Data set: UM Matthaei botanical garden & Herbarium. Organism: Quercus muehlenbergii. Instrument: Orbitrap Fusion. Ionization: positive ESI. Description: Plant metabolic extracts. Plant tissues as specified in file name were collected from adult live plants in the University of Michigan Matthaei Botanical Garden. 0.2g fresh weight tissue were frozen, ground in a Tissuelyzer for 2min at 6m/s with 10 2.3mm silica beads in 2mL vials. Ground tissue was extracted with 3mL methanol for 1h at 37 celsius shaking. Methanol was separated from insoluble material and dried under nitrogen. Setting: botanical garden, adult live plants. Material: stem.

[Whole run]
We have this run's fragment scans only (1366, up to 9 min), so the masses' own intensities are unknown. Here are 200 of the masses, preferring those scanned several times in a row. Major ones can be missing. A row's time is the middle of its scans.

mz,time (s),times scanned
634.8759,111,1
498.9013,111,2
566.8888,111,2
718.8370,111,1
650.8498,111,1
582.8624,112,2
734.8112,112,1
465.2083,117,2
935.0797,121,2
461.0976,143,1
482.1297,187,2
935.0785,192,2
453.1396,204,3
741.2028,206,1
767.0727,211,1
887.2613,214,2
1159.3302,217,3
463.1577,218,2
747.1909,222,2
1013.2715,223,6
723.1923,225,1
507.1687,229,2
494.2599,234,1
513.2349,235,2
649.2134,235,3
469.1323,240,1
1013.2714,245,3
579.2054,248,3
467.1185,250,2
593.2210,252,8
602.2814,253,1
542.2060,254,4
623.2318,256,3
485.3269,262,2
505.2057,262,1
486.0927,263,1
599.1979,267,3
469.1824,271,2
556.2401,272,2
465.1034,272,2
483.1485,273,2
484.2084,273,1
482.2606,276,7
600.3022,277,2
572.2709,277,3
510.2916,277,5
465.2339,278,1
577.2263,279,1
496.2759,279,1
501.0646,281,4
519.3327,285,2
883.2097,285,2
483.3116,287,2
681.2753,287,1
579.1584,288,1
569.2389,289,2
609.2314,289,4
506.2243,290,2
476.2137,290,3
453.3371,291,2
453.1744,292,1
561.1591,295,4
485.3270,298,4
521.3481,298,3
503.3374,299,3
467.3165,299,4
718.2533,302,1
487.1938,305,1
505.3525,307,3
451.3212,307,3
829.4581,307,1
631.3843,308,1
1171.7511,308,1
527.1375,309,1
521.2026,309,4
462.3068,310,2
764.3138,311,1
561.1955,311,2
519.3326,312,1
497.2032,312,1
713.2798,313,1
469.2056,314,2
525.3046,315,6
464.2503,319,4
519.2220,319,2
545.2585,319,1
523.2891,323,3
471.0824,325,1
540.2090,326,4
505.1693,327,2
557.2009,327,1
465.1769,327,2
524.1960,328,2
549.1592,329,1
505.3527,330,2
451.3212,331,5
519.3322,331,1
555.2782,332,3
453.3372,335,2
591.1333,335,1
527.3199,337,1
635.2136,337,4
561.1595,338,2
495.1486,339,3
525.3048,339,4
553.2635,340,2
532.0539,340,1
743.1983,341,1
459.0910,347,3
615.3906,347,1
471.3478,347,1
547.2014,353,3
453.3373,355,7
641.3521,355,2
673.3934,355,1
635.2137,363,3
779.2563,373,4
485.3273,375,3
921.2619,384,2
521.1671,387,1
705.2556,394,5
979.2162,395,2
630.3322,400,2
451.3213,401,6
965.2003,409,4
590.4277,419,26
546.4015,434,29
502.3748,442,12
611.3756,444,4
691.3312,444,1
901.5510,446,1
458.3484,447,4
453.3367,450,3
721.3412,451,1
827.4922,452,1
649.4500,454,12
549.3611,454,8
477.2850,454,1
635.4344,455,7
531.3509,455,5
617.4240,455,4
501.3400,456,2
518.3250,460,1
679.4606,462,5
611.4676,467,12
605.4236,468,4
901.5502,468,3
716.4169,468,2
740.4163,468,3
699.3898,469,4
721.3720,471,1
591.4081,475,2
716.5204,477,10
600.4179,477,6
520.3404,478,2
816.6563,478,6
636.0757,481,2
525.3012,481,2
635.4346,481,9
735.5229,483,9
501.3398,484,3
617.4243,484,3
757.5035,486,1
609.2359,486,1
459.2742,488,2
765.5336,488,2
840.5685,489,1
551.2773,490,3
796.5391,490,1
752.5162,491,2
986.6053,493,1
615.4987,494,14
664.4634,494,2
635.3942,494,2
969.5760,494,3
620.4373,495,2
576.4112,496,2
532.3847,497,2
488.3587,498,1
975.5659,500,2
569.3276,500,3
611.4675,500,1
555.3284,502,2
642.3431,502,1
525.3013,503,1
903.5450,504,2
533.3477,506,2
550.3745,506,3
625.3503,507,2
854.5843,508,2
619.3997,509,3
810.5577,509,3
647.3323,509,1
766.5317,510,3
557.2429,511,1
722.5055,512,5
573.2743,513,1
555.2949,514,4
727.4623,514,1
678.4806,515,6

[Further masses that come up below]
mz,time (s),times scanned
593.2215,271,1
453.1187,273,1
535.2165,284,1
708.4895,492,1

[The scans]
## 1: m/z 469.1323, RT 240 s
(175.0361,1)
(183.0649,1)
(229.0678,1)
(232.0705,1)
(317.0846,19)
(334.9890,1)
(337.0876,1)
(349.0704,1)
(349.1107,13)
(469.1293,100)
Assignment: Tentatively Gaultherin, COC(=O)c1ccccc1OC1OC(COC2OCC(O)C(O)C2O)C(O)C(O)C1O or a related isomer (C19H26O12, [M+Na]+). Estimated probability 0.64. Class: Organooxygen compounds.
Ranked candidates for C19H26O12 [M+Na]+: Gaultherin, COC(=O)c1ccccc1OC1OC(COC2OCC(O)C(O)C2O)C(O)C(O)C1O 34%; Bungeiside D, CC(=O)c1ccc(OC2OC(COC3OCC(O)C(O)C3O)C(O)C(O)C2O)cc1O 6%; none of these 60%
Assigned peaks: m/z 317.0846 C11H18NaO9+ (loss of C8H8O3); m/z 349.1107 C12H22NaO10+ (loss of C7H4O2); m/z 469.1293 C19H26NaO12+ (precursor)

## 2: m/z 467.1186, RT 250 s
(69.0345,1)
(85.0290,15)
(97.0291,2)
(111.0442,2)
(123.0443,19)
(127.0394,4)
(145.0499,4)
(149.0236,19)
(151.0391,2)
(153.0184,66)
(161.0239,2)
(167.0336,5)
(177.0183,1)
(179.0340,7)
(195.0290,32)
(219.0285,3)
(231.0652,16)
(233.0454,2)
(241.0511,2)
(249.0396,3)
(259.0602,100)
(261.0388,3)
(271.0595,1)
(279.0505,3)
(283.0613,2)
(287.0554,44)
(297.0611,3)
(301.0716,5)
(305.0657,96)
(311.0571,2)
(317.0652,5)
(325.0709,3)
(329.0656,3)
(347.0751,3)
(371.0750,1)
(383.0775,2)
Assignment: Formula C21H22O12, ion [M+H]+. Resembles Taxifolin 7-glucoside (O=C1c2c(O)cc(OC3OC(CO)C(O)C(O)C3O)cc2OC(c2ccc(O)c(O)c2)C1O) but not peak for peak; possibly an isomer. Could also be Taxifolin-3-glucoside (O=C1c2c(O)cc(O)cc2OC(c2ccc(O)c(O)c2)C1OC1OC(CO)C(O)C(O)C1O).
Assigned peaks: m/z 123.0443 C7H7O2+; m/z 149.0236 C8H5O3+; m/z 153.0184 C7H5O4+; m/z 195.0290 C9H7O5+; m/z 231.0652 C13H11O4+; m/z 259.0602 C14H11O5+; m/z 287.0554 C15H11O6+ (loss of C6H12O6); m/z 305.0657 C15H13O7+ (loss of C6H10O5)

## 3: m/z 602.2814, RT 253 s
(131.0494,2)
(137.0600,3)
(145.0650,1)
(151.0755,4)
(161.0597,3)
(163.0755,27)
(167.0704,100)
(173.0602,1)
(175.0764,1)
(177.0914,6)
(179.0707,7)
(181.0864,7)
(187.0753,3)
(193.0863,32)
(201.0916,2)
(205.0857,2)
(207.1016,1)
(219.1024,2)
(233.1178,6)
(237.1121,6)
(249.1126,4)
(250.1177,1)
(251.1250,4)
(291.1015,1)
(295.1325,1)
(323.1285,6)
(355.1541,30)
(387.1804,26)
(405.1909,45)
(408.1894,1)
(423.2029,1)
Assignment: Tentatively COc1cc(CC(CO)C(COC2OC(CO)C(O)C(O)C2O)Cc2cc(OC)c(O)c(OC)c2)cc(OC)c1O or a related isomer (C28H40O13, [M+NH4]+). Estimated probability 0.51.
Ranked candidates for C28H40O13 [M+NH4]+: COc1cc(CC(CO)C(COC2OC(CO)C(O)C(O)C2O)Cc2cc(OC)c(O)c(OC)c2)cc(OC)c1O 23%; COCC(Cc1cc(OC)c(O)c(OC)c1)C(COC1OC(CO)C(O)C(O)C1O)Cc1cc(O)c(O)c(OC)c1 4%; COc1cc(CC(CO)C(CO)Cc2cc(OC)c(OC3OC(CO)C(O)C(O)C3O)c(OC)c2)cc(OC)c1O 3%; none of these 70%
Assigned peaks: m/z 151.0755 C9H11O2+; m/z 163.0755 C10H11O2+; m/z 167.0704 C9H11O3+; m/z 177.0914 C11H13O2+; m/z 179.0707 C10H11O3+; m/z 181.0864 C10H13O3+; m/z 193.0863 C11H13O3+; m/z 233.1178 C14H17O3+; m/z 237.1121 C13H17O4+; m/z 323.1285 C20H19O4+; m/z 405.1909 C22H29O7+ (loss of C6H15NO6)

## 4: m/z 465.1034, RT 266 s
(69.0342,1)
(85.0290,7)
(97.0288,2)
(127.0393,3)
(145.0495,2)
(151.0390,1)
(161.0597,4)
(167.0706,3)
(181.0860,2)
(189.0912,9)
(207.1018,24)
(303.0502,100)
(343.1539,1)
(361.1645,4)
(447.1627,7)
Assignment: C21H20O12, [M+H]+: Hyperoside or an isomer (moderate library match). O=c1c(OC2OC(CO)C(O)C(O)C2O)c(-c2ccc(O)c(O)c2)oc2cc(O)cc(O)c12 Alternative with the same formula: Isoquercitroside (O=c1c(OC2OC(C(O)CO)C(O)C2O)c(-c2ccc(O)c(O)c2)oc2cc(O)cc(O)c12).
Assigned peaks: m/z 85.0290 C4H5O2+; m/z 97.0288 C5H5O2+; m/z 127.0393 C6H7O3+; m/z 145.0495 C6H9O4+; m/z 303.0502 C15H11O7+ (loss of C6H10O5)

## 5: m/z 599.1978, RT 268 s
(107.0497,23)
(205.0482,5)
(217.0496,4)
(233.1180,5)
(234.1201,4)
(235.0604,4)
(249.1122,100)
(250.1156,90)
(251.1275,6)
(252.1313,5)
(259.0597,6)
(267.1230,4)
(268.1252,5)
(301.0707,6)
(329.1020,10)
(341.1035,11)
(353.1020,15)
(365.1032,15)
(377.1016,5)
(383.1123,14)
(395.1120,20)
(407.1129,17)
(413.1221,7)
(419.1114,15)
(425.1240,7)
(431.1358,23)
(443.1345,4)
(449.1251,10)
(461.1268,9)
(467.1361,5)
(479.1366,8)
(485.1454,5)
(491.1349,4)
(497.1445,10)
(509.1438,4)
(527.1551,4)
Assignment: Likely Phloretin + C-Hex, C-Hex, O=C(CCc1ccc(O)cc1)c1c(O)c(C2OC(CO)C(O)C(O)C2O)c(O)c(C2OC(CO)C(O)C(O)C2O)c1O or a close isomer (C27H34O15, [M+H]+). Estimated probability 0.84.
Ranked candidates for C27H34O15 [M+H]+: Phloretin + C-Hex, C-Hex, O=C(CCc1ccc(O)cc1)c1c(O)c(C2OC(CO)C(O)C(O)C2O)c(O)c(C2OC(CO)C(O)C(O)C2O)c1O 41%; none of these 59%
Assigned peaks: m/z 107.0497 C7H7O+; m/z 233.1180 C14H17O3+; m/z 235.0604 C12H11O5+; m/z 249.1122 C14H17O4+; m/z 251.1275 C14H19O4+; m/z 259.0597 C14H11O5+; m/z 301.0707 C16H13O6+; m/z 329.1020 C18H17O6+; m/z 341.1035 C19H17O6+; m/z 419.1114 C24H19O7+; m/z 431.1358 C22H23O9+ (loss of C5H12O6); m/z 449.1251 C25H21O8+; m/z 467.1361 C25H23O9+; m/z 479.1366 C26H23O9+; m/z 485.1454 C25H25O10+; m/z 497.1445 C26H25O10+

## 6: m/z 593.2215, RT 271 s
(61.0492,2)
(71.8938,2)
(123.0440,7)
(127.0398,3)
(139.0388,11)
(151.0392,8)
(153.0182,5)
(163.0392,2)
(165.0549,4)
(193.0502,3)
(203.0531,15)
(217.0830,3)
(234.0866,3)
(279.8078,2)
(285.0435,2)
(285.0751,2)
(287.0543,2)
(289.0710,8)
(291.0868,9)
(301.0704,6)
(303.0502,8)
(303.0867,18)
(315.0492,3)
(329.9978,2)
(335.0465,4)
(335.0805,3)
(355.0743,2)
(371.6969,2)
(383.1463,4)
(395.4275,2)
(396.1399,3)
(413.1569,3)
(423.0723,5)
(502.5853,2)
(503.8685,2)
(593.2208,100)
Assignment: Tentatively Rourinoside, COc1cc(C(OC2OC(CO)C(O)C(O)C2O)C(CO)Oc2c(OC)cc(CCCO)cc2OC)ccc1O or a related isomer (C27H38O13, [M+Na]+). A better scan would help confirm this. Estimated probability 0.52.
Ranked candidates for C27H38O13 [M+Na]+: Rourinoside, COc1cc(C(OC2OC(CO)C(O)C(O)C2O)C(CO)Oc2c(OC)cc(CCCO)cc2OC)ccc1O 34%; none of these 66%
Assigned peaks: m/z 123.0440 C7H7O2+; m/z 127.0398 C6H7O3+; m/z 139.0388 C7H7O3+; m/z 151.0392 C8H7O3+; m/z 153.0182 C7H5O4+; m/z 163.0392 C9H7O3+; m/z 165.0549 C9H9O3+; m/z 193.0502 C10H9O4+; m/z 203.0531 C6H12NaO6+; m/z 217.0830 C11H14NaO3+; m/z 234.0866 C11H15NaO4+•; m/z 285.0435 C6H14NaO11+; m/z 289.0710 C15H13O6+; m/z 291.0868 C15H15O6+; m/z 301.0704 C16H13O6+; m/z 303.0502 C15H11O7+; m/z 303.0867 C16H15O6+; m/z 383.1463 C20H24NaO6+; m/z 413.1569 C21H26NaO7+ (loss of C6H12O6); m/z 593.2208 C27H38NaO13+ (precursor)

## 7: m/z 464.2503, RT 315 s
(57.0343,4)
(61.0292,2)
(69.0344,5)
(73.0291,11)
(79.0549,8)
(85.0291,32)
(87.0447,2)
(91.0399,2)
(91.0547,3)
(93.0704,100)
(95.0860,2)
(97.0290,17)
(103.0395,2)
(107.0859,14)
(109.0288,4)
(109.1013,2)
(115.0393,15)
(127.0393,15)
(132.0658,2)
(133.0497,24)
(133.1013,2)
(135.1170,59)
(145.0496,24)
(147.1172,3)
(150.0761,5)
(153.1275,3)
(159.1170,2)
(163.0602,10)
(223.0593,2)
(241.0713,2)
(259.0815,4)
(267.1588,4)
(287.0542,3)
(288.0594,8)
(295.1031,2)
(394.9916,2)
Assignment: CC1(C)C2CC=C(COC3OC(COC4OCC(O)(CO)C4O)C(O)C(O)C3O)C1C2 or a close isomer (C21H34O10, [M+NH4]+). Estimated probability 0.94.
Ranked candidates for C21H34O10 [M+NH4]+: CC1(C)C2CC=C(COC3OC(COC4OC(CO)C(O)C4O)C(O)C(O)C3O)C1C2 9%; CC1(C)C2CC=C(COC3OC(COC4OCC(O)(CO)C4O)C(O)C(O)C3O)C1C2 9%; CC1(C)C2C=C(COC3OC(COC4OCC(O)(CO)C4O)C(O)C(O)C3O)CC1C2 8%; CC1(C)C2CC=C(COC3OC(COC4OCC(O)C(O)C4O)C(O)C(O)C3O)C1C2 5%; none of these 69%
Assigned peaks: m/z 69.0344 C4H5O+; m/z 73.0291 C3H5O2+; m/z 79.0549 C6H7+; m/z 85.0291 C4H5O2+; m/z 93.0704 C7H9+; m/z 97.0290 C5H5O2+; m/z 107.0859 C8H11+; m/z 109.0288 C6H5O2+; m/z 115.0393 C5H7O3+; m/z 127.0393 C6H7O3+; m/z 133.0497 C5H9O4+; m/z 135.1170 C10H15+; m/z 145.0496 C6H9O4+; m/z 150.0761 C5H12NO4+; m/z 163.0602 C6H11O5+; m/z 259.0815 C11H15O7+

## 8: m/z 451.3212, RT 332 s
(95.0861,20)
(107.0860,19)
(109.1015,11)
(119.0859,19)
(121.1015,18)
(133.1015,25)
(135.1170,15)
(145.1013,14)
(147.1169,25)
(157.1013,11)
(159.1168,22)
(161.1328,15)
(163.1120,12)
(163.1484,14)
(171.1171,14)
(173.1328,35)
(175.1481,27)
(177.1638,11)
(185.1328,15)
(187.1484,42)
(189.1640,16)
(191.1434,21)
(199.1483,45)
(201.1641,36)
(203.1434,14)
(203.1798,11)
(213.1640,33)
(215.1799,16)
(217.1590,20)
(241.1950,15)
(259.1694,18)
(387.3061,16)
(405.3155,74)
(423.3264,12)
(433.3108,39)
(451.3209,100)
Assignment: [M+H]+ of C30H42O3. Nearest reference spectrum Dysolenticin B, CC(C)=CC1C=C(C2CCC3(C)C4=CCC5C(C)(C)C(=O)CCC5(C)C4CCC23C)C(=O)O1; the fit is partial, so an isomer is as likely.
Assigned peaks: m/z 107.0860 C8H11+; m/z 119.0859 C9H11+; m/z 121.1015 C9H13+; m/z 133.1015 C10H13+; m/z 135.1170 C10H15+; m/z 145.1013 C11H13+; m/z 147.1169 C11H15+; m/z 157.1013 C12H13+; m/z 159.1168 C12H15+; m/z 161.1328 C12H17+; m/z 163.1484 C12H19+; m/z 171.1171 C13H15+; m/z 173.1328 C13H17+; m/z 175.1481 C13H19+; m/z 177.1638 C13H21+; m/z 185.1328 C14H17+; m/z 187.1484 C14H19+; m/z 189.1640 C14H21+; m/z 199.1483 C15H19+; m/z 201.1641 C15H21+; m/z 203.1798 C15H23+; m/z 213.1640 C16H21+; m/z 215.1799 C16H23+; m/z 217.1590 C15H21O+; m/z 241.1950 C18H25+; m/z 387.3061 C29H39+ (loss of CH2O2 + H2O); m/z 405.3155 C29H41O+ (loss of CH2O2); m/z 433.3108 C30H41O2+ (loss of H2O); m/z 451.3209 C30H43O3+ (precursor)

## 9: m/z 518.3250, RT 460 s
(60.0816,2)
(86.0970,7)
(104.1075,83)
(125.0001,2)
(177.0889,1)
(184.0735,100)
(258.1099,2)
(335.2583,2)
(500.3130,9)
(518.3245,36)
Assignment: Fragments are those of a lysophosphatidylcholine. Mass fits LPC 18:3, C26H48NO7P, as [M+H]+.
Assigned peaks: m/z 86.0970 C5H12N+; m/z 104.1075 C5H14NO+; m/z 184.0735 C5H15NO4P+; m/z 500.3130 C26H47NO6P+ (loss of H2O); m/z 518.3245 C26H49NO7P+ (precursor)

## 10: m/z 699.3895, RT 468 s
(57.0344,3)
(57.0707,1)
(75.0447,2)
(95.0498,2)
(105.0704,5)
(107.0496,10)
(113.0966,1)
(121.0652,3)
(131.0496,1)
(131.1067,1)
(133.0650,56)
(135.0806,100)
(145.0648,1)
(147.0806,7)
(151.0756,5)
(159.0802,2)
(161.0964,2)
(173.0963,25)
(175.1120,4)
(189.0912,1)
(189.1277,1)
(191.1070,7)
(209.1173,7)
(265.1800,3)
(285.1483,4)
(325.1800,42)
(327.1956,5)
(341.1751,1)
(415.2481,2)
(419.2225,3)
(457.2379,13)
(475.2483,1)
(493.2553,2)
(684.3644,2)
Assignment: Tentatively CCCCOCC(O)COc1ccc(C(C)(C)c2ccc(OCC(O)COc3ccc(C(C)(C)c4ccc(OCC5CO5)cc4)cc3)cc2)cc1 or a related isomer (C43H54O8, [M+H]+). Estimated probability 0.52. Class: Benzene and substituted derivatives.
Ranked candidates for C43H54O8 [M+H]+: CCCCOCC(O)COc1ccc(C(C)(C)c2ccc(OCC(O)COc3ccc(C(C)(C)c4ccc(OCC5CO5)cc4)cc3)cc2)cc1 40%; CC(C)COCC(O)COc1ccc(C(C)(C)c2ccc(OCC(O)COc3ccc(C(C)(C)c4ccc(OCC5CO5)cc4)cc3)cc2)cc1 12%; none of these 48%
Assigned peaks: m/z 105.0704 C8H9+; m/z 107.0496 C7H7O+; m/z 133.0650 C9H9O+; m/z 135.0806 C9H11O+; m/z 147.0806 C10H11O+; m/z 151.0756 C9H11O2+; m/z 173.0963 C12H13O+; m/z 175.1120 C12H15O+; m/z 191.1070 C12H15O2+; m/z 209.1173 C12H17O3+; m/z 285.1483 C18H21O3+; m/z 325.1800 C21H25O3+; m/z 327.1956 C21H27O3+; m/z 457.2379 C30H33O4+

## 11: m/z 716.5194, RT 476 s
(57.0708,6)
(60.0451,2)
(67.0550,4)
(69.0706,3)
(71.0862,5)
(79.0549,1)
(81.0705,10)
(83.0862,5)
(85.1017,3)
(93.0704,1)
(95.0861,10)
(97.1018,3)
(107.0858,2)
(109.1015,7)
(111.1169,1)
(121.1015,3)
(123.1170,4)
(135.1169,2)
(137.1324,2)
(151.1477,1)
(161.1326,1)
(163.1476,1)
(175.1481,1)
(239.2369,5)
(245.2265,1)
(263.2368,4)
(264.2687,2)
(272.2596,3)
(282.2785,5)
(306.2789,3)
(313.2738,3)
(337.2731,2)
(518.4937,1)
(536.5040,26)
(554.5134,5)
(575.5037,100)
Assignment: Lipid: PE 34:2 (C39H74NO8P, [M+H]+).
Assigned peaks: m/z 57.0708 C4H9+; m/z 67.0550 C5H7+; m/z 71.0862 C5H11+; m/z 81.0705 C6H9+; m/z 83.0862 C6H11+; m/z 95.0861 C7H11+; m/z 109.1015 C8H13+; m/z 239.2369 C16H31O+; m/z 282.2785 C18H36NO+; m/z 536.5040 C34H66NO3+ (loss of C5H9O5P); m/z 554.5134 C34H68NO4+ (loss of C5H7O4P); m/z 575.5037 C37H67O4+ (loss of C2H8NO4P)

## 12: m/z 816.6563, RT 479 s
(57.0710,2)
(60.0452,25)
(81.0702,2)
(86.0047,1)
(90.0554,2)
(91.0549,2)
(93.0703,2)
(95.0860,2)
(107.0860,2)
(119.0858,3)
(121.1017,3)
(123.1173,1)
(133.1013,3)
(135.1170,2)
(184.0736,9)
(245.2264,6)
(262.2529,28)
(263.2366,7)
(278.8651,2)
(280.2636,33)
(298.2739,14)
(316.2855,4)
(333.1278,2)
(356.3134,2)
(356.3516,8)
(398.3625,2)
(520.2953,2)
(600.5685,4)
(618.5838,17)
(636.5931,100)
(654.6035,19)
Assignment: Tentatively the lipid HexCer 40:1;O4 (C46H89NO10, [M+H]+). Estimated probability 0.67.
Assigned peaks: m/z 60.0452 C2H6NO+; m/z 245.2264 C18H29+; m/z 262.2529 C18H32N+; m/z 263.2366 C18H31O+; m/z 280.2636 C18H34NO+; m/z 298.2739 C18H36NO2+; m/z 316.2855 C18H38NO3+; m/z 356.3516 C22H46NO2+; m/z 618.5838 C40H76NO3+ (loss of C6H14O7); m/z 636.5931 C40H78NO4+ (loss of C6H12O6); m/z 654.6035 C40H80NO5+ (loss of C6H10O5)

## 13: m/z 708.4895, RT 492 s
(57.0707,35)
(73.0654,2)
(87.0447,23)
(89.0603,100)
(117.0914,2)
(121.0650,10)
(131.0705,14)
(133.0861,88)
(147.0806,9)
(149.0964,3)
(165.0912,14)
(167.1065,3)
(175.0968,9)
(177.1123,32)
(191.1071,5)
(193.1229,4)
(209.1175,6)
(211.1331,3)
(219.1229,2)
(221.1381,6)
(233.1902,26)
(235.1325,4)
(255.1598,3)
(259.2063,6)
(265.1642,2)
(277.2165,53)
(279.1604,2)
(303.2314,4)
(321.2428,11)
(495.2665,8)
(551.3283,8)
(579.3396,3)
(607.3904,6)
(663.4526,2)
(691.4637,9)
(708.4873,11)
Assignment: Tentatively Octoxynol-11, CC(C)(C)CC(C)(C)c1ccc(OCCOCCOCCOCCOCCOCCOCCOCCOCCOCCOCCO)cc1 (C36H66O12, [M+NH4]+). Estimated probability 0.57.
Ranked candidates for C36H66O12 [M+NH4]+: Octoxynol-11, CC(C)(C)CC(C)(C)c1ccc(OCCOCCOCCOCCOCCOCCOCCOCCOCCOCCOCCO)cc1 57%; CCCCCCCCc1ccc(OCCOCCOCCOCCOCCOCCOCCOCCOCCOCCOCCO)cc1 8%; none of these 35%
Assigned peaks: m/z 57.0707 C4H9+; m/z 87.0447 C4H7O2+; m/z 89.0603 C4H9O2+; m/z 121.0650 C8H9O+; m/z 131.0705 C6H11O3+; m/z 133.0861 C6H13O3+; m/z 147.0806 C10H11O+; m/z 165.0912 C10H13O2+; m/z 175.0968 C8H15O4+; m/z 177.1123 C8H17O4+; m/z 191.1071 C12H15O2+; m/z 209.1175 C12H17O3+; m/z 221.1381 C10H21O5+; m/z 233.1902 C16H25O+; m/z 235.1325 C14H19O3+; m/z 259.2063 C18H27O+; m/z 277.2165 C18H29O2+; m/z 303.2314 C20H31O2+; m/z 321.2428 C20H33O3+; m/z 691.4637 C36H67O12+ (loss of NH3); m/z 708.4873 C36H70NO12+ (precursor)

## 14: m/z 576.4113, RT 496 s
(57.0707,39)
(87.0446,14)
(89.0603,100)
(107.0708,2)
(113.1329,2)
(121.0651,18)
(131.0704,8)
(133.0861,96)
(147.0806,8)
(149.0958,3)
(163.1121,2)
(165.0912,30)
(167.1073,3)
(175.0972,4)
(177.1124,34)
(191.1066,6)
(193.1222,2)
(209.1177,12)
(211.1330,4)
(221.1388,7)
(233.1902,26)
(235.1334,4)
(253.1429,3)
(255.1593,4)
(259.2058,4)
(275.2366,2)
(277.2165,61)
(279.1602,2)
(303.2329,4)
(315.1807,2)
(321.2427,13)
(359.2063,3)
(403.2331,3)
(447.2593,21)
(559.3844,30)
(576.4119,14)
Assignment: Tentatively Anapoe-X-114, CC(C)(C)CC(C)(C)c1ccc(OCCOCCOCCOCCOCCOCCOCCOCCO)cc1 (C30H54O9, [M+NH4]+). Estimated probability 0.54.
Ranked candidates for C30H54O9 [M+NH4]+: Anapoe-X-114, CC(C)(C)CC(C)(C)c1ccc(OCCOCCOCCOCCOCCOCCOCCOCCO)cc1 54%; CCCCCCCCc1ccc(OCCOCCOCCOCCOCCOCCOCCOCCO)cc1 11%; none of these 35%
Assigned peaks: m/z 57.0707 C4H9+; m/z 87.0446 C4H7O2+; m/z 89.0603 C4H9O2+; m/z 121.0651 C8H9O+; m/z 131.0704 C6H11O3+; m/z 133.0861 C6H13O3+; m/z 147.0806 C10H11O+; m/z 165.0912 C10H13O2+; m/z 175.0972 C8H15O4+; m/z 177.1124 C8H17O4+; m/z 191.1066 C12H15O2+; m/z 209.1177 C12H17O3+; m/z 211.1330 C12H19O3+; m/z 221.1388 C10H21O5+; m/z 233.1902 C16H25O+; m/z 235.1334 C14H19O3+; m/z 259.2058 C18H27O+; m/z 277.2165 C18H29O2+; m/z 447.2593 C22H39O9+ (loss of C8H19N); m/z 559.3844 C30H55O9+ (loss of NH3); m/z 576.4119 C30H58NO9+ (precursor)

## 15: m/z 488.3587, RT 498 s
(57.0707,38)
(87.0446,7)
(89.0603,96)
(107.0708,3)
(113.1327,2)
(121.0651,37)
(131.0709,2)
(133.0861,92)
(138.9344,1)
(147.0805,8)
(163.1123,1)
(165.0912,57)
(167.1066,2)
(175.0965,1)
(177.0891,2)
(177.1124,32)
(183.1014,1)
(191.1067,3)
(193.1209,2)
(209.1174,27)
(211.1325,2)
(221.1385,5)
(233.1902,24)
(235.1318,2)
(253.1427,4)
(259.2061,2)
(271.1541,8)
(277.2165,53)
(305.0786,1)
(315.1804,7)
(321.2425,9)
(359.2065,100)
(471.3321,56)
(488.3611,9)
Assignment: [M+NH4]+ of C26H46O7, probably CC(C)(C)CC(C)(C)c1ccc(OCCOCCOCCOCCOCCOCCO)cc1. Estimated probability 0.78.
Ranked candidates for C26H46O7 [M+NH4]+: CC(C)(C)CC(C)(C)c1ccc(OCCOCCOCCOCCOCCOCCO)cc1 78%; none of these 22%
Assigned peaks: m/z 57.0707 C4H9+ (piece *C(C)(C)C); m/z 87.0446 C4H7O2+; m/z 121.0651 C8H9O+; m/z 147.0805 C10H11O+; m/z 165.0912 C10H13O2+; m/z 209.1174 C12H17O3+; m/z 233.1902 C16H25O+ (piece *CCOc1ccc(C(C)(C)CC(C)(C)C)cc1); m/z 271.1541 C14H23O5+; m/z 315.1804 C16H27O6+ (loss of C10H23NO); m/z 359.2065 C18H31O7+ (piece *c1ccc(OCCOCCOCCOCCOCCOCCO)cc1); m/z 471.3321 C26H47O7+ (loss of NH3); m/z 488.3611 C26H50NO7+ (precursor)

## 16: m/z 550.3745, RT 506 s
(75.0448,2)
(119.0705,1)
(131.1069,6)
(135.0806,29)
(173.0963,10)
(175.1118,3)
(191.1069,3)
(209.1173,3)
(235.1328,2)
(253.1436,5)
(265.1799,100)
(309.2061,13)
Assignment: Tentatively CCCCOCCOCC(O)COc1ccc(C(C)(C)c2ccc(OCC(O)COCCCC)cc2)cc1 (C31H48O7, [M+NH4]+). Estimated probability 0.65. Class: Benzene and substituted derivatives.
Ranked candidates for C31H48O7 [M+NH4]+: CCCCOCCOCC(O)COc1ccc(C(C)(C)c2ccc(OCC(O)COCCCC)cc2)cc1 65%; CC(C)COCCOCC(O)COc1ccc(C(C)(C)c2ccc(OCC(O)COCC(C)C)cc2)cc1 (in silico) 3%; none of these 32%
Assigned peaks: m/z 131.1069 C7H15O2+; m/z 135.0806 C9H11O+; m/z 173.0963 C12H13O+; m/z 253.1436 C14H21O4+; m/z 265.1799 C16H25O3+; m/z 309.2061 C18H29O4+

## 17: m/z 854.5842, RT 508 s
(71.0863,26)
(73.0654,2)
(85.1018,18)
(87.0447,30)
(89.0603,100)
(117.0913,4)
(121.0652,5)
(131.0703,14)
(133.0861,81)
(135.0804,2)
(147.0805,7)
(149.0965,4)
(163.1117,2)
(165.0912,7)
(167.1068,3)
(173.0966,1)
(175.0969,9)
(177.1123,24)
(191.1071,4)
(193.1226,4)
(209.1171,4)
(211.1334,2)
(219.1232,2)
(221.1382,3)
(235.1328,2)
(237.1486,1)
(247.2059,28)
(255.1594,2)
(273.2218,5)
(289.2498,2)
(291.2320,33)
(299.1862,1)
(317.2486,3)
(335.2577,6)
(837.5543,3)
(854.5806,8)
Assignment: Tentatively CCCCCCCCCc1ccc(OCCOCCOCCOCCOCCOCCOCCOCCOCCOCCOCCOCCOCCOCCO)cc1 or a related isomer (C43H80O15, [M+NH4]+). Estimated probability 0.52.
Ranked candidates for C43H80O15 [M+NH4]+: CCCCCCCCCc1ccc(OCCOCCOCCOCCOCCOCCOCCOCCOCCOCCOCCOCCOCCOCCO)cc1 33%; CCC(C)CCC(CC)c1ccc(OCCOCCOCCOCCOCCOCCOCCOCCOCCOCCOCCOCCOCCOCCO)cc1 6%; CCCCCCC(C)(C)c1ccc(OCCOCCOCCOCCOCCOCCOCCOCCOCCOCCOCCOCCOCCOCCO)cc1 4%; none of these 57%
Assigned peaks: m/z 71.0863 C5H11+; m/z 85.1018 C6H13+; m/z 87.0447 C4H7O2+; m/z 89.0603 C4H9O2+; m/z 121.0652 C8H9O+; m/z 131.0703 C6H11O3+; m/z 133.0861 C6H13O3+; m/z 147.0805 C10H11O+; m/z 165.0912 C10H13O2+; m/z 175.0969 C8H15O4+; m/z 177.1123 C8H17O4+; m/z 191.1071 C12H15O2+; m/z 193.1226 C12H17O2+; m/z 247.2059 C17H27O+; m/z 273.2218 C19H29O+; m/z 291.2320 C19H31O2+; m/z 335.2577 C21H35O3+; m/z 854.5806 C43H84NO15+ (precursor)

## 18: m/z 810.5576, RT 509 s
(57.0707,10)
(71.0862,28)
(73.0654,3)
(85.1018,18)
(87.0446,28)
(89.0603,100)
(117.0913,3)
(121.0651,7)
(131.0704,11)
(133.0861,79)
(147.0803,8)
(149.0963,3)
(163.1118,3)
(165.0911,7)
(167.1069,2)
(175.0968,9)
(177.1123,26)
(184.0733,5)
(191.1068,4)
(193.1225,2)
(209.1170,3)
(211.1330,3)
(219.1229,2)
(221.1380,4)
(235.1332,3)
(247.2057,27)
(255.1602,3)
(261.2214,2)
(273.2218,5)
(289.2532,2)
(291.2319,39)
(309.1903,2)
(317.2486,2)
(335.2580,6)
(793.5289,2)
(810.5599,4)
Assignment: Tentatively CCCCCCCCCc1ccc(OCCOCCOCCOCCOCCOCCOCCOCCOCCOCCOCCOCCOCCO)cc1 or a related isomer (C41H76O14, [M+NH4]+). Estimated probability 0.52.
Ranked candidates for C41H76O14 [M+NH4]+: CCCCCCCCCc1ccc(OCCOCCOCCOCCOCCOCCOCCOCCOCCOCCOCCOCCOCCO)cc1 23%; CCCCCCC(C)(C)c1ccc(OCCOCCOCCOCCOCCOCCOCCOCCOCCOCCOCCOCCOCCO)cc1 5%; CCC(C)CCC(CC)c1ccc(OCCOCCOCCOCCOCCOCCOCCOCCOCCOCCOCCOCCOCCO)cc1 5%; CCCCCC(C)(CC)c1ccc(OCCOCCOCCOCCOCCOCCOCCOCCOCCOCCOCCOCCOCCO)cc1 3%; none of these 64%
Assigned peaks: m/z 57.0707 C4H9+; m/z 71.0862 C5H11+; m/z 85.1018 C6H13+; m/z 87.0446 C4H7O2+; m/z 89.0603 C4H9O2+; m/z 121.0651 C8H9O+; m/z 131.0704 C6H11O3+; m/z 133.0861 C6H13O3+; m/z 147.0803 C10H11O+; m/z 165.0911 C10H13O2+; m/z 175.0968 C8H15O4+; m/z 177.1123 C8H17O4+; m/z 221.1380 C10H21O5+; m/z 247.2057 C17H27O+; m/z 273.2218 C19H29O+; m/z 291.2319 C19H31O2+; m/z 335.2580 C21H35O3+; m/z 810.5599 C41H80NO14+ (precursor)

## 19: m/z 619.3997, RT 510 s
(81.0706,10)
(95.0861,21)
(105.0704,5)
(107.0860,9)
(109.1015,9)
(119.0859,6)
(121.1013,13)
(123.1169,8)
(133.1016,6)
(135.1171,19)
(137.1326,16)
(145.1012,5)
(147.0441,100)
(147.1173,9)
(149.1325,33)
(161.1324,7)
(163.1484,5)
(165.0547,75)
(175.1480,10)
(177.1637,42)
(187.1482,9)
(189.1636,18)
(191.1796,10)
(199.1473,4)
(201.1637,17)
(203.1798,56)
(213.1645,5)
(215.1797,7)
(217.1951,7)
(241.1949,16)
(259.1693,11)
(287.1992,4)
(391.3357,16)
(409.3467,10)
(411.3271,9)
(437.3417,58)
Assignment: Tentatively 3-O-cis-Coumaroylmaslinic acid, CC1(C)CCC2(C(=O)O)CCC3(C)C(=CCC4C5(C)CC(O)C(OC(=O)C=Cc6ccc(O)cc6)C(C)(C)C5CCC43C)C2C1 or a related isomer (C39H54O6, [M+H]+). Estimated probability 0.52.
Ranked candidates for C39H54O6 [M+H]+: 3-O-cis-Coumaroylmaslinic acid, CC1(C)CCC2(C(=O)O)CCC3(C)C(=CCC4C5(C)CC(O)C(OC(=O)C=Cc6ccc(O)cc6)C(C)(C)C5CCC43C)C2C1 17%; CC1CCC2(C(=O)O)CCC3(C)C(=CCC4C5(C)CC(O)C(OC(=O)C=Cc6ccc(O)cc6)C(C)(C)C5CCC43C)C2C1C 9%; none of these 74%
Assigned peaks: m/z 81.0706 C6H9+; m/z 95.0861 C7H11+; m/z 105.0704 C8H9+; m/z 107.0860 C8H11+; m/z 109.1015 C8H13+; m/z 119.0859 C9H11+; m/z 121.1013 C9H13+; m/z 123.1169 C9H15+; m/z 133.1016 C10H13+; m/z 135.1171 C10H15+; m/z 137.1326 C10H17+; m/z 145.1012 C11H13+; m/z 147.0441 C9H7O2+; m/z 147.1173 C11H15+; m/z 149.1325 C11H17+; m/z 161.1324 C12H17+; m/z 163.1484 C12H19+; m/z 165.0547 C9H9O3+; m/z 175.1480 C13H19+; m/z 177.1637 C13H21+; m/z 187.1482 C14H19+; m/z 189.1636 C14H21+; m/z 191.1796 C14H23+; m/z 199.1473 C15H19+; m/z 201.1637 C15H21+; m/z 203.1798 C15H23+; m/z 213.1645 C16H21+; m/z 215.1797 C16H23+; m/z 217.1951 C16H25+; m/z 241.1949 C18H25+; m/z 259.1693 C17H23O2+; m/z 391.3357 C29H43+; m/z 409.3467 C29H45O+; m/z 411.3271 C28H43O2+; m/z 437.3417 C30H45O2+ (loss of C9H10O4)

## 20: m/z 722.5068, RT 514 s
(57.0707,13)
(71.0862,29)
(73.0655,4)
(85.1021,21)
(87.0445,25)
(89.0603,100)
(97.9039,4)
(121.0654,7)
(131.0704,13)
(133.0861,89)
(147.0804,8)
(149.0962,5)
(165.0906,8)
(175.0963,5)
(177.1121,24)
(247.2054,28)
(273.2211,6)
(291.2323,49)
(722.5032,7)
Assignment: Tentatively CCCCCCCCCc1ccc(OCCOCCOCCOCCOCCOCCOCCOCCOCCOCCOCCO)cc1 or a related isomer (C37H68O12, [M+NH4]+). Estimated probability 0.53. Class: Phenol ethers.
Ranked candidates for C37H68O12 [M+NH4]+: CCCCCCCCCc1ccc(OCCOCCOCCOCCOCCOCCOCCOCCOCCOCCOCCO)cc1 37%; CCCCCCC(C)(C)c1ccc(OCCOCCOCCOCCOCCOCCOCCOCCOCCOCCOCCO)cc1 11%; CCC(C)CCC(CC)c1ccc(OCCOCCOCCOCCOCCOCCOCCOCCOCCOCCOCCO)cc1 6%; none of these 46%
Assigned peaks: m/z 57.0707 C4H9+; m/z 71.0862 C5H11+; m/z 73.0655 C4H9O+; m/z 85.1021 C6H13+; m/z 87.0445 C4H7O2+; m/z 89.0603 C4H9O2+; m/z 121.0654 C8H9O+; m/z 131.0704 C6H11O3+; m/z 133.0861 C6H13O3+; m/z 147.0804 C10H11O+; m/z 149.0962 C10H13O+; m/z 165.0906 C10H13O2+; m/z 175.0963 C8H15O4+; m/z 177.1121 C8H17O4+; m/z 247.2054 C17H27O+; m/z 273.2211 C19H29O+; m/z 291.2323 C19H31O2+; m/z 722.5032 C37H72NO12+ (precursor)

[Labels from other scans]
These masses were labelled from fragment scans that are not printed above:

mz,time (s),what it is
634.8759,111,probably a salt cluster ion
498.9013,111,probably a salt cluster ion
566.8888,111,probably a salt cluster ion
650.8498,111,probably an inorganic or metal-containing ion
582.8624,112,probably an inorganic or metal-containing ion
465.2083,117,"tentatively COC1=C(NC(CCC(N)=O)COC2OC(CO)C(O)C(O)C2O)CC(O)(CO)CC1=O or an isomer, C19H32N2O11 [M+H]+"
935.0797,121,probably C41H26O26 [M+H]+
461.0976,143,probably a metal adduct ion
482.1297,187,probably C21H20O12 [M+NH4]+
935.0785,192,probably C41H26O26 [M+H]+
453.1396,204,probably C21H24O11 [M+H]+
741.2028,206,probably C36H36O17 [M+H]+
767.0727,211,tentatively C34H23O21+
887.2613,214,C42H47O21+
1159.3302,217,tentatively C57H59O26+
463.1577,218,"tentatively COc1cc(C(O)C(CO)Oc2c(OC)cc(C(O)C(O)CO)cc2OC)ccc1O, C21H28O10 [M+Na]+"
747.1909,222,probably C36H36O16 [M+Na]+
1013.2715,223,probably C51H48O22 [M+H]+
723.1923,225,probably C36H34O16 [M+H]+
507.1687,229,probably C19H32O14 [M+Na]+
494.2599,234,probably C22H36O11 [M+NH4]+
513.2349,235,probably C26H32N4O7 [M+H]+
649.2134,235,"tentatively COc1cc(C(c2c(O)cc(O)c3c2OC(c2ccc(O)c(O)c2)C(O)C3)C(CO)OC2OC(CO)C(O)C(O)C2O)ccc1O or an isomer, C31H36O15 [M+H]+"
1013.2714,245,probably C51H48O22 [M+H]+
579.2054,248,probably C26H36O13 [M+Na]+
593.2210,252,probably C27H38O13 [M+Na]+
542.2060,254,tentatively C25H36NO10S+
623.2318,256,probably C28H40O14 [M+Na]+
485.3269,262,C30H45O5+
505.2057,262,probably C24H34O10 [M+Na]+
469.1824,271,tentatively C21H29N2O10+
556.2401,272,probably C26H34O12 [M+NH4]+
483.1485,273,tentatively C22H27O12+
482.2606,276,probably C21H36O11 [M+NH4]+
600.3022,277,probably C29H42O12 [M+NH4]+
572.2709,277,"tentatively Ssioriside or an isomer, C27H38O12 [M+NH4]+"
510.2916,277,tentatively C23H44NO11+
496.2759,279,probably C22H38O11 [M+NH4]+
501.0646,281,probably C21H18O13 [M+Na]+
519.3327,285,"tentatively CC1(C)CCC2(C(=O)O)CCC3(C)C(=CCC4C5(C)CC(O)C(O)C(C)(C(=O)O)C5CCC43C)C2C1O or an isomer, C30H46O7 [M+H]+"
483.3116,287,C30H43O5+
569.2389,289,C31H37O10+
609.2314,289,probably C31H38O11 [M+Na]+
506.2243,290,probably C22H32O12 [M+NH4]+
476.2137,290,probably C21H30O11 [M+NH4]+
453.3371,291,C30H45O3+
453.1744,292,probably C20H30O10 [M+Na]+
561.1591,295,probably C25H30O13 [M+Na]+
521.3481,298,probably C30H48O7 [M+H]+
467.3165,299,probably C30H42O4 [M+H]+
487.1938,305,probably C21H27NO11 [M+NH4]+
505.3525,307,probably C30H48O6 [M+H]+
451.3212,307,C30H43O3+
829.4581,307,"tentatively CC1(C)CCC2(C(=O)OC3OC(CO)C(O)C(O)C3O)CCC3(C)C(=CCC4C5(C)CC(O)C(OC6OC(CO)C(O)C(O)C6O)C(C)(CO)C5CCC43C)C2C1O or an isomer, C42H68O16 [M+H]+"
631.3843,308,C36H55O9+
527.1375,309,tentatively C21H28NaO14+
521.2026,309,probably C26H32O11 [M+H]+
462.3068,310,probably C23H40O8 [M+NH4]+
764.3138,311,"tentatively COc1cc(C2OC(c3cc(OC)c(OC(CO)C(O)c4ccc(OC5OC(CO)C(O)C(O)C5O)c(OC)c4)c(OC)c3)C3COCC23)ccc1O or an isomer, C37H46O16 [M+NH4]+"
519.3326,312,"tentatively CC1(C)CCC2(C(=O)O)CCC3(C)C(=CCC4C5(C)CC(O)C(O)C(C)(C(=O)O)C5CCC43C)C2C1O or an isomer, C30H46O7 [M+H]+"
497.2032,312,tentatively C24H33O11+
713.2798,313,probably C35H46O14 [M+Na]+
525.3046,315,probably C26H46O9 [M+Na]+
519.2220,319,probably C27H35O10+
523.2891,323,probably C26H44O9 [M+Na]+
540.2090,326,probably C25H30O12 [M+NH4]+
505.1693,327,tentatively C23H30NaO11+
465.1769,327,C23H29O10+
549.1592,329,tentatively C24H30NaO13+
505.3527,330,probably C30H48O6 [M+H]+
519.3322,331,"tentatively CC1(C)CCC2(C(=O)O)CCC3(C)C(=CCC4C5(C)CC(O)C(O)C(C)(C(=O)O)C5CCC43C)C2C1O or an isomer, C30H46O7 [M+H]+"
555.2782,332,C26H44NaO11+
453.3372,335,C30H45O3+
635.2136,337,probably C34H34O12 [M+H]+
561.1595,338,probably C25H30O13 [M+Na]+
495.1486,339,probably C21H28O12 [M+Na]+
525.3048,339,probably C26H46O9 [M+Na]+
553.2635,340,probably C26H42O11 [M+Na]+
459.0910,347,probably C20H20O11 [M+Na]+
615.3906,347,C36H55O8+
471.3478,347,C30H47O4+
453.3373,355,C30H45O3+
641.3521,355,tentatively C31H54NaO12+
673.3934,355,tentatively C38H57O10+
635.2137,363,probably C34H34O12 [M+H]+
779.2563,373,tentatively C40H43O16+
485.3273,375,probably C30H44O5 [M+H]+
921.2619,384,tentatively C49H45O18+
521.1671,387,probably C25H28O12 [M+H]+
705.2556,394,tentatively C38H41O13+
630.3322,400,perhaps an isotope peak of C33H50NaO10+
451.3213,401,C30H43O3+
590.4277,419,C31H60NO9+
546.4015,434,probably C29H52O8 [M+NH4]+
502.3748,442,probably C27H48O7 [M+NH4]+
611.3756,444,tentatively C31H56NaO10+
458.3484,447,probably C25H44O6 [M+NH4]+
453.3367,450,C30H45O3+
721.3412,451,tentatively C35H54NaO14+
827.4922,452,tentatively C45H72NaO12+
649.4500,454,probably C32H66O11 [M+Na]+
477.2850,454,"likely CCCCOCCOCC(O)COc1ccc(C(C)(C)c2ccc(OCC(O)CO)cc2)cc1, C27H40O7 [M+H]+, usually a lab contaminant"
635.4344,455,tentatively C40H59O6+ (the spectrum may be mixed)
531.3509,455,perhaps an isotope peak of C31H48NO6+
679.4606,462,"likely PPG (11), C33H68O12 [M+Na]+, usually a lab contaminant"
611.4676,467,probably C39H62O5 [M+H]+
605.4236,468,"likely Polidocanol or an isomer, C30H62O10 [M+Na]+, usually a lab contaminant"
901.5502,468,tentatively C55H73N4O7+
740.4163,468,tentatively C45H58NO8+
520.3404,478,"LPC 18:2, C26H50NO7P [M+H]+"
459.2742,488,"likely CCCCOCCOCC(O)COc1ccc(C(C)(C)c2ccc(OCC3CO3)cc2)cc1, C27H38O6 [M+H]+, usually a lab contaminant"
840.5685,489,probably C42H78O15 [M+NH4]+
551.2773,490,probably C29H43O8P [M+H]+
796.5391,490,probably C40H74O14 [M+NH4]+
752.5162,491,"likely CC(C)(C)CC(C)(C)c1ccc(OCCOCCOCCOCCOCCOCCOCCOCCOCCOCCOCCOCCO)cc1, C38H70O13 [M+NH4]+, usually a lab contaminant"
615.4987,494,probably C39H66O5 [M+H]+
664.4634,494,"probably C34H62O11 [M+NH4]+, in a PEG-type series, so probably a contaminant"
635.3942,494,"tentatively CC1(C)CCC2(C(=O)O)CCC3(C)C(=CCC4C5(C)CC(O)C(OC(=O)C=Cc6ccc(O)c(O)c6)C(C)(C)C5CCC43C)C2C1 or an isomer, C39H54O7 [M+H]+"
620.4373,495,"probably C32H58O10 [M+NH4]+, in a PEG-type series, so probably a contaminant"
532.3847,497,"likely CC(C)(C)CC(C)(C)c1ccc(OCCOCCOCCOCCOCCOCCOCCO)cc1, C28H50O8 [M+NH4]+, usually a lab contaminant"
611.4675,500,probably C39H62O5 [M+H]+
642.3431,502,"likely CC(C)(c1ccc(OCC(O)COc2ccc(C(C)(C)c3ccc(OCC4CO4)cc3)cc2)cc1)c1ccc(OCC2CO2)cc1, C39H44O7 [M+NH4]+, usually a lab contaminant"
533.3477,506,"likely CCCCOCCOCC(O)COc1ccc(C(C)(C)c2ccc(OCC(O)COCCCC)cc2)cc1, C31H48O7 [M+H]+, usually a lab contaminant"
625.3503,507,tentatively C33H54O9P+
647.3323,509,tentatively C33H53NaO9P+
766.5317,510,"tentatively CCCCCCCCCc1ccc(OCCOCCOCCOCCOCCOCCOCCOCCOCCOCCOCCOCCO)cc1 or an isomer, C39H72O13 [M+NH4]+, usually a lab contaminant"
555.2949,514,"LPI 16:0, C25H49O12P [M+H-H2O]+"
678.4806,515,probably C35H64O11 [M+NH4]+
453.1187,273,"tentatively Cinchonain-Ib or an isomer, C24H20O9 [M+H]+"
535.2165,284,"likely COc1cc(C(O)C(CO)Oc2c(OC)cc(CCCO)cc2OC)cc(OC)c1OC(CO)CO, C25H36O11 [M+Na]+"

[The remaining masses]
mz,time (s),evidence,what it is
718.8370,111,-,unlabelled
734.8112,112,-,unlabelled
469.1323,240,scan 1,"tentatively Gaultherin or an isomer, C19H26O12 [M+Na]+"
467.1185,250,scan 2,"tentatively Taxifolin 7-glucoside or an isomer, C21H22O12 [M+H]+"
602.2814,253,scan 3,"tentatively COc1cc(CC(CO)C(COC2OC(CO)C(O)C(O)C2O)Cc2cc(OC)c(O)c(OC)c2)cc(OC)c1O or an isomer, C28H40O13 [M+NH4]+"
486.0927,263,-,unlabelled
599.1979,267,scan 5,"likely Phloretin + C-Hex, C-Hex or an isomer, C27H34O15 [M+H]+"
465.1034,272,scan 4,"tentatively Hyperoside or an isomer, C21H20O12 [M+H]+"
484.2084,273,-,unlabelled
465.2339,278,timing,probably [M+H]+ of the molecule that gives 482.2606 (C21H36O11)
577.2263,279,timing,probably [M+Na]+ of the molecule that gives 572.2709 (tentatively Ssioriside or an isomer)
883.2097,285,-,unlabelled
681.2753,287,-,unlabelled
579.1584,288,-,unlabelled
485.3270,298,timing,probably [M+H-2H2O]+ of the molecule that gives 521.3481 (C30H48O7)
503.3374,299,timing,probably [M+H-H2O]+ of the molecule that gives 521.3481 (C30H48O7)
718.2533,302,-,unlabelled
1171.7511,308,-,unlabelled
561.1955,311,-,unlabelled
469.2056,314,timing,probably [M+Na]+ of the molecule that gives 464.2503 (C21H34O10)
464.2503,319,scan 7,"CC1(C)C2CC=C(COC3OC(COC4OCC(O)(CO)C4O)C(O)C(O)C3O)C1C2 or an isomer, C21H34O10 [M+NH4]+"
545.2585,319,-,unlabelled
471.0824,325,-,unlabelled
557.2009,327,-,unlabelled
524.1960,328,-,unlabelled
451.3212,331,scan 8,"tentatively Dysolenticin B or an isomer, C30H42O3 [M+H]+"
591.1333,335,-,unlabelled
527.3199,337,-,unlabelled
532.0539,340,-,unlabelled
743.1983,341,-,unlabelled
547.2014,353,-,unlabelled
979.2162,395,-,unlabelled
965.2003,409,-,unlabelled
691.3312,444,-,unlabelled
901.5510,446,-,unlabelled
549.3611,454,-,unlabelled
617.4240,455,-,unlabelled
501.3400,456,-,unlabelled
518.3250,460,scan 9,"LPC 18:3, C26H48NO7P [M+H]+"
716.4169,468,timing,probably [M+NH4]+ of the molecule that gives 699.3898 (C43H54O8)
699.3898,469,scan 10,"tentatively CCCCOCC(O)COc1ccc(C(C)(C)c2ccc(OCC(O)COc3ccc(C(C)(C)c4ccc(OCC5CO5)cc4)cc3)cc2)cc1 or an isomer, C43H54O8 [M+H]+"
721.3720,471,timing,probably [M+Na]+ of the molecule that gives 699.3898 (C43H54O8)
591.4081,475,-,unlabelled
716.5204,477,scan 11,"PE 34:2, C39H74NO8P [M+H]+"
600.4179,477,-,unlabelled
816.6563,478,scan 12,"tentatively HexCer 40:1;O4, C46H89NO10 [M+H]+"
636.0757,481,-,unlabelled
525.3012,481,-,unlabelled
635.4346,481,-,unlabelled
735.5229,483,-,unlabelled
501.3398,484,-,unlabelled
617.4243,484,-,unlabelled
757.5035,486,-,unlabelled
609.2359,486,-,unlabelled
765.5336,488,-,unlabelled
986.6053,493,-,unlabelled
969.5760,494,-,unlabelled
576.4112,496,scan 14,"tentatively Anapoe-X-114, C30H54O9 [M+NH4]+, usually a lab contaminant"
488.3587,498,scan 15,"likely CC(C)(C)CC(C)(C)c1ccc(OCCOCCOCCOCCOCCOCCO)cc1, C26H46O7 [M+NH4]+, usually a lab contaminant"
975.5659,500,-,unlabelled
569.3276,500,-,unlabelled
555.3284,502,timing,"probably [M+Na]+ of the molecule that gives 533.3477 (C31H48O7), usually a lab contaminant"
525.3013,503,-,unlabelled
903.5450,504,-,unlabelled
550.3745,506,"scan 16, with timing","probably [M+NH4]+ of the molecule that gives 533.3477 (C31H48O7), usually a lab contaminant"
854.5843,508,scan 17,"tentatively CCCCCCCCCc1ccc(OCCOCCOCCOCCOCCOCCOCCOCCOCCOCCOCCOCCOCCOCCO)cc1 or an isomer, C43H80O15 [M+NH4]+, usually a lab contaminant"
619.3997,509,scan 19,"tentatively 3-O-cis-Coumaroylmaslinic acid or an isomer, C39H54O6 [M+H]+"
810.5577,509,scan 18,"tentatively CCCCCCCCCc1ccc(OCCOCCOCCOCCOCCOCCOCCOCCOCCOCCOCCOCCOCCO)cc1 or an isomer, C41H76O14 [M+NH4]+, usually a lab contaminant"
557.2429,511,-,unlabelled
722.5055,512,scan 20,"tentatively CCCCCCCCCc1ccc(OCCOCCOCCOCCOCCOCCOCCOCCOCCOCCOCCO)cc1 or an isomer, C37H68O12 [M+NH4]+, usually a lab contaminant"
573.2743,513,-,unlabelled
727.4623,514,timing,"probably [M+Na]+ of the molecule that gives 722.5055 (C37H68O12), usually a lab contaminant"
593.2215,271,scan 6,"tentatively Rourinoside or an isomer, C27H38O13 [M+Na]+"
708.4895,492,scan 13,"tentatively Octoxynol-11, C36H66O12 [M+NH4]+, usually a lab contaminant"

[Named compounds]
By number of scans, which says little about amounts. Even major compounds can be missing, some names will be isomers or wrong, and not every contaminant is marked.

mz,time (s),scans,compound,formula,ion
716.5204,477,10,PE 34:2,C39H74NO8P,[M+H]+
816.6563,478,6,tentatively HexCer 40:1;O4,C46H89NO10,[M+H]+
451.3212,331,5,tentatively Dysolenticin B or an isomer,C30H42O3,[M+H]+
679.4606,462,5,"likely PPG (11), usually a lab contaminant",C33H68O12,[M+Na]+
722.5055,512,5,"tentatively CCCCCCCCCc1ccc(OCCOCCOCCOCCOCCOCCOCCOCCOCCOCCOCCO)cc1 or an isomer, usually a lab contaminant",C37H68O12,[M+NH4]+
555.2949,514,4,LPI 16:0,C25H49O12P,[M+H-H2O]+
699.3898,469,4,tentatively CCCCOCC(O)COc1ccc(C(C)(C)c2ccc(OCC(O)COc3ccc(C(C)(C)c4ccc(OCC5CO5)cc4)cc3)cc2)cc1 or an isomer,C43H54O8,[M+H]+
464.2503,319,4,CC1(C)C2CC=C(COC3OC(COC4OCC(O)(CO)C4O)C(O)C(O)C3O)C1C2 or an isomer,C21H34O10,[M+NH4]+
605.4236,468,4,"likely Polidocanol or an isomer, usually a lab contaminant",C30H62O10,[M+Na]+
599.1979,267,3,"likely Phloretin + C-Hex, C-Hex or an isomer",C27H34O15,[M+H]+
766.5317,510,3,"tentatively CCCCCCCCCc1ccc(OCCOCCOCCOCCOCCOCCOCCOCCOCCOCCOCCOCCO)cc1 or an isomer, usually a lab contaminant",C39H72O13,[M+NH4]+
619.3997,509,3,tentatively 3-O-cis-Coumaroylmaslinic acid or an isomer,C39H54O6,[M+H]+
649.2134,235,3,tentatively COc1cc(C(c2c(O)cc(O)c3c2OC(c2ccc(O)c(O)c2)C(O)C3)C(CO)OC2OC(CO)C(O)C(O)C2O)ccc1O or an isomer,C31H36O15,[M+H]+
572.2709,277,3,tentatively Ssioriside or an isomer,C27H38O12,[M+NH4]+
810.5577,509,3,"tentatively CCCCCCCCCc1ccc(OCCOCCOCCOCCOCCOCCOCCOCCOCCOCCOCCOCCOCCO)cc1 or an isomer, usually a lab contaminant",C41H76O14,[M+NH4]+
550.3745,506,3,"likely CCCCOCCOCC(O)COc1ccc(C(C)(C)c2ccc(OCC(O)COCCCC)cc2)cc1, usually a lab contaminant",C31H48O7,probably [M+NH4]+
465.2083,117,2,tentatively COC1=C(NC(CCC(N)=O)COC2OC(CO)C(O)C(O)C2O)CC(O)(CO)CC1=O or an isomer,C19H32N2O11,[M+H]+
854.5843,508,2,"tentatively CCCCCCCCCc1ccc(OCCOCCOCCOCCOCCOCCOCCOCCOCCOCCOCCOCCOCCOCCO)cc1 or an isomer, usually a lab contaminant",C43H80O15,[M+NH4]+
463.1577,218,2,tentatively COc1cc(C(O)C(CO)Oc2c(OC)cc(C(O)C(O)CO)cc2OC)ccc1O,C21H28O10,[M+Na]+
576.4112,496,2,"tentatively Anapoe-X-114, usually a lab contaminant",C30H54O9,[M+NH4]+
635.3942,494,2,tentatively CC1(C)CCC2(C(=O)O)CCC3(C)C(=CCC4C5(C)CC(O)C(OC(=O)C=Cc6ccc(O)c(O)c6)C(C)(C)C5CCC43C)C2C1 or an isomer,C39H54O7,[M+H]+
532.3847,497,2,"likely CC(C)(C)CC(C)(C)c1ccc(OCCOCCOCCOCCOCCOCCOCCO)cc1, usually a lab contaminant",C28H50O8,[M+NH4]+
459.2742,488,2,"likely CCCCOCCOCC(O)COc1ccc(C(C)(C)c2ccc(OCC3CO3)cc2)cc1, usually a lab contaminant",C27H38O6,[M+H]+
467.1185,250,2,tentatively Taxifolin 7-glucoside or an isomer,C21H22O12,[M+H]+
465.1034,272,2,tentatively Hyperoside or an isomer,C21H20O12,[M+H]+
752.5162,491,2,"likely CC(C)(C)CC(C)(C)c1ccc(OCCOCCOCCOCCOCCOCCOCCOCCOCCOCCOCCOCCO)cc1, usually a lab contaminant",C38H70O13,[M+NH4]+
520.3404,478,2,LPC 18:2,C26H50NO7P,[M+H]+
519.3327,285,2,tentatively CC1(C)CCC2(C(=O)O)CCC3(C)C(=CCC4C5(C)CC(O)C(O)C(C)(C(=O)O)C5CCC43C)C2C1O or an isomer,C30H46O7,[M+H]+
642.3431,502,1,"likely CC(C)(c1ccc(OCC(O)COc2ccc(C(C)(C)c3ccc(OCC4CO4)cc3)cc2)cc1)c1ccc(OCC2CO2)cc1, usually a lab contaminant",C39H44O7,[M+NH4]+
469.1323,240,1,tentatively Gaultherin or an isomer,C19H26O12,[M+Na]+
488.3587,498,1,"likely CC(C)(C)CC(C)(C)c1ccc(OCCOCCOCCOCCOCCOCCO)cc1, usually a lab contaminant",C26H46O7,[M+NH4]+
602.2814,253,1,tentatively COc1cc(CC(CO)C(COC2OC(CO)C(O)C(O)C2O)Cc2cc(OC)c(O)c(OC)c2)cc(OC)c1O or an isomer,C28H40O13,[M+NH4]+
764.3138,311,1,tentatively COc1cc(C2OC(c3cc(OC)c(OC(CO)C(O)c4ccc(OC5OC(CO)C(O)C(O)C5O)c(OC)c4)c(OC)c3)C3COCC23)ccc1O or an isomer,C37H46O16,[M+NH4]+
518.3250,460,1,LPC 18:3,C26H48NO7P,[M+H]+
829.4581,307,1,tentatively CC1(C)CCC2(C(=O)OC3OC(CO)C(O)C(O)C3O)CCC3(C)C(=CCC4C5(C)CC(O)C(OC6OC(CO)C(O)C(O)C6O)C(C)(CO)C5CCC43C)C2C1O or an isomer,C42H68O16,[M+H]+
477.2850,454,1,"likely CCCCOCCOCC(O)COc1ccc(C(C)(C)c2ccc(OCC(O)CO)cc2)cc1, usually a lab contaminant",C27H40O7,[M+H]+
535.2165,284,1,likely COc1cc(C(O)C(CO)Oc2c(OC)cc(CCCO)cc2OC)cc(OC)c1OC(CO)CO,C25H36O11,[M+Na]+
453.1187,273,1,tentatively Cinchonain-Ib or an isomer,C24H20O9,[M+H]+
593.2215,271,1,tentatively Rourinoside or an isomer,C27H38O13,[M+Na]+
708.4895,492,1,"tentatively Octoxynol-11, usually a lab contaminant",C36H66O12,[M+NH4]+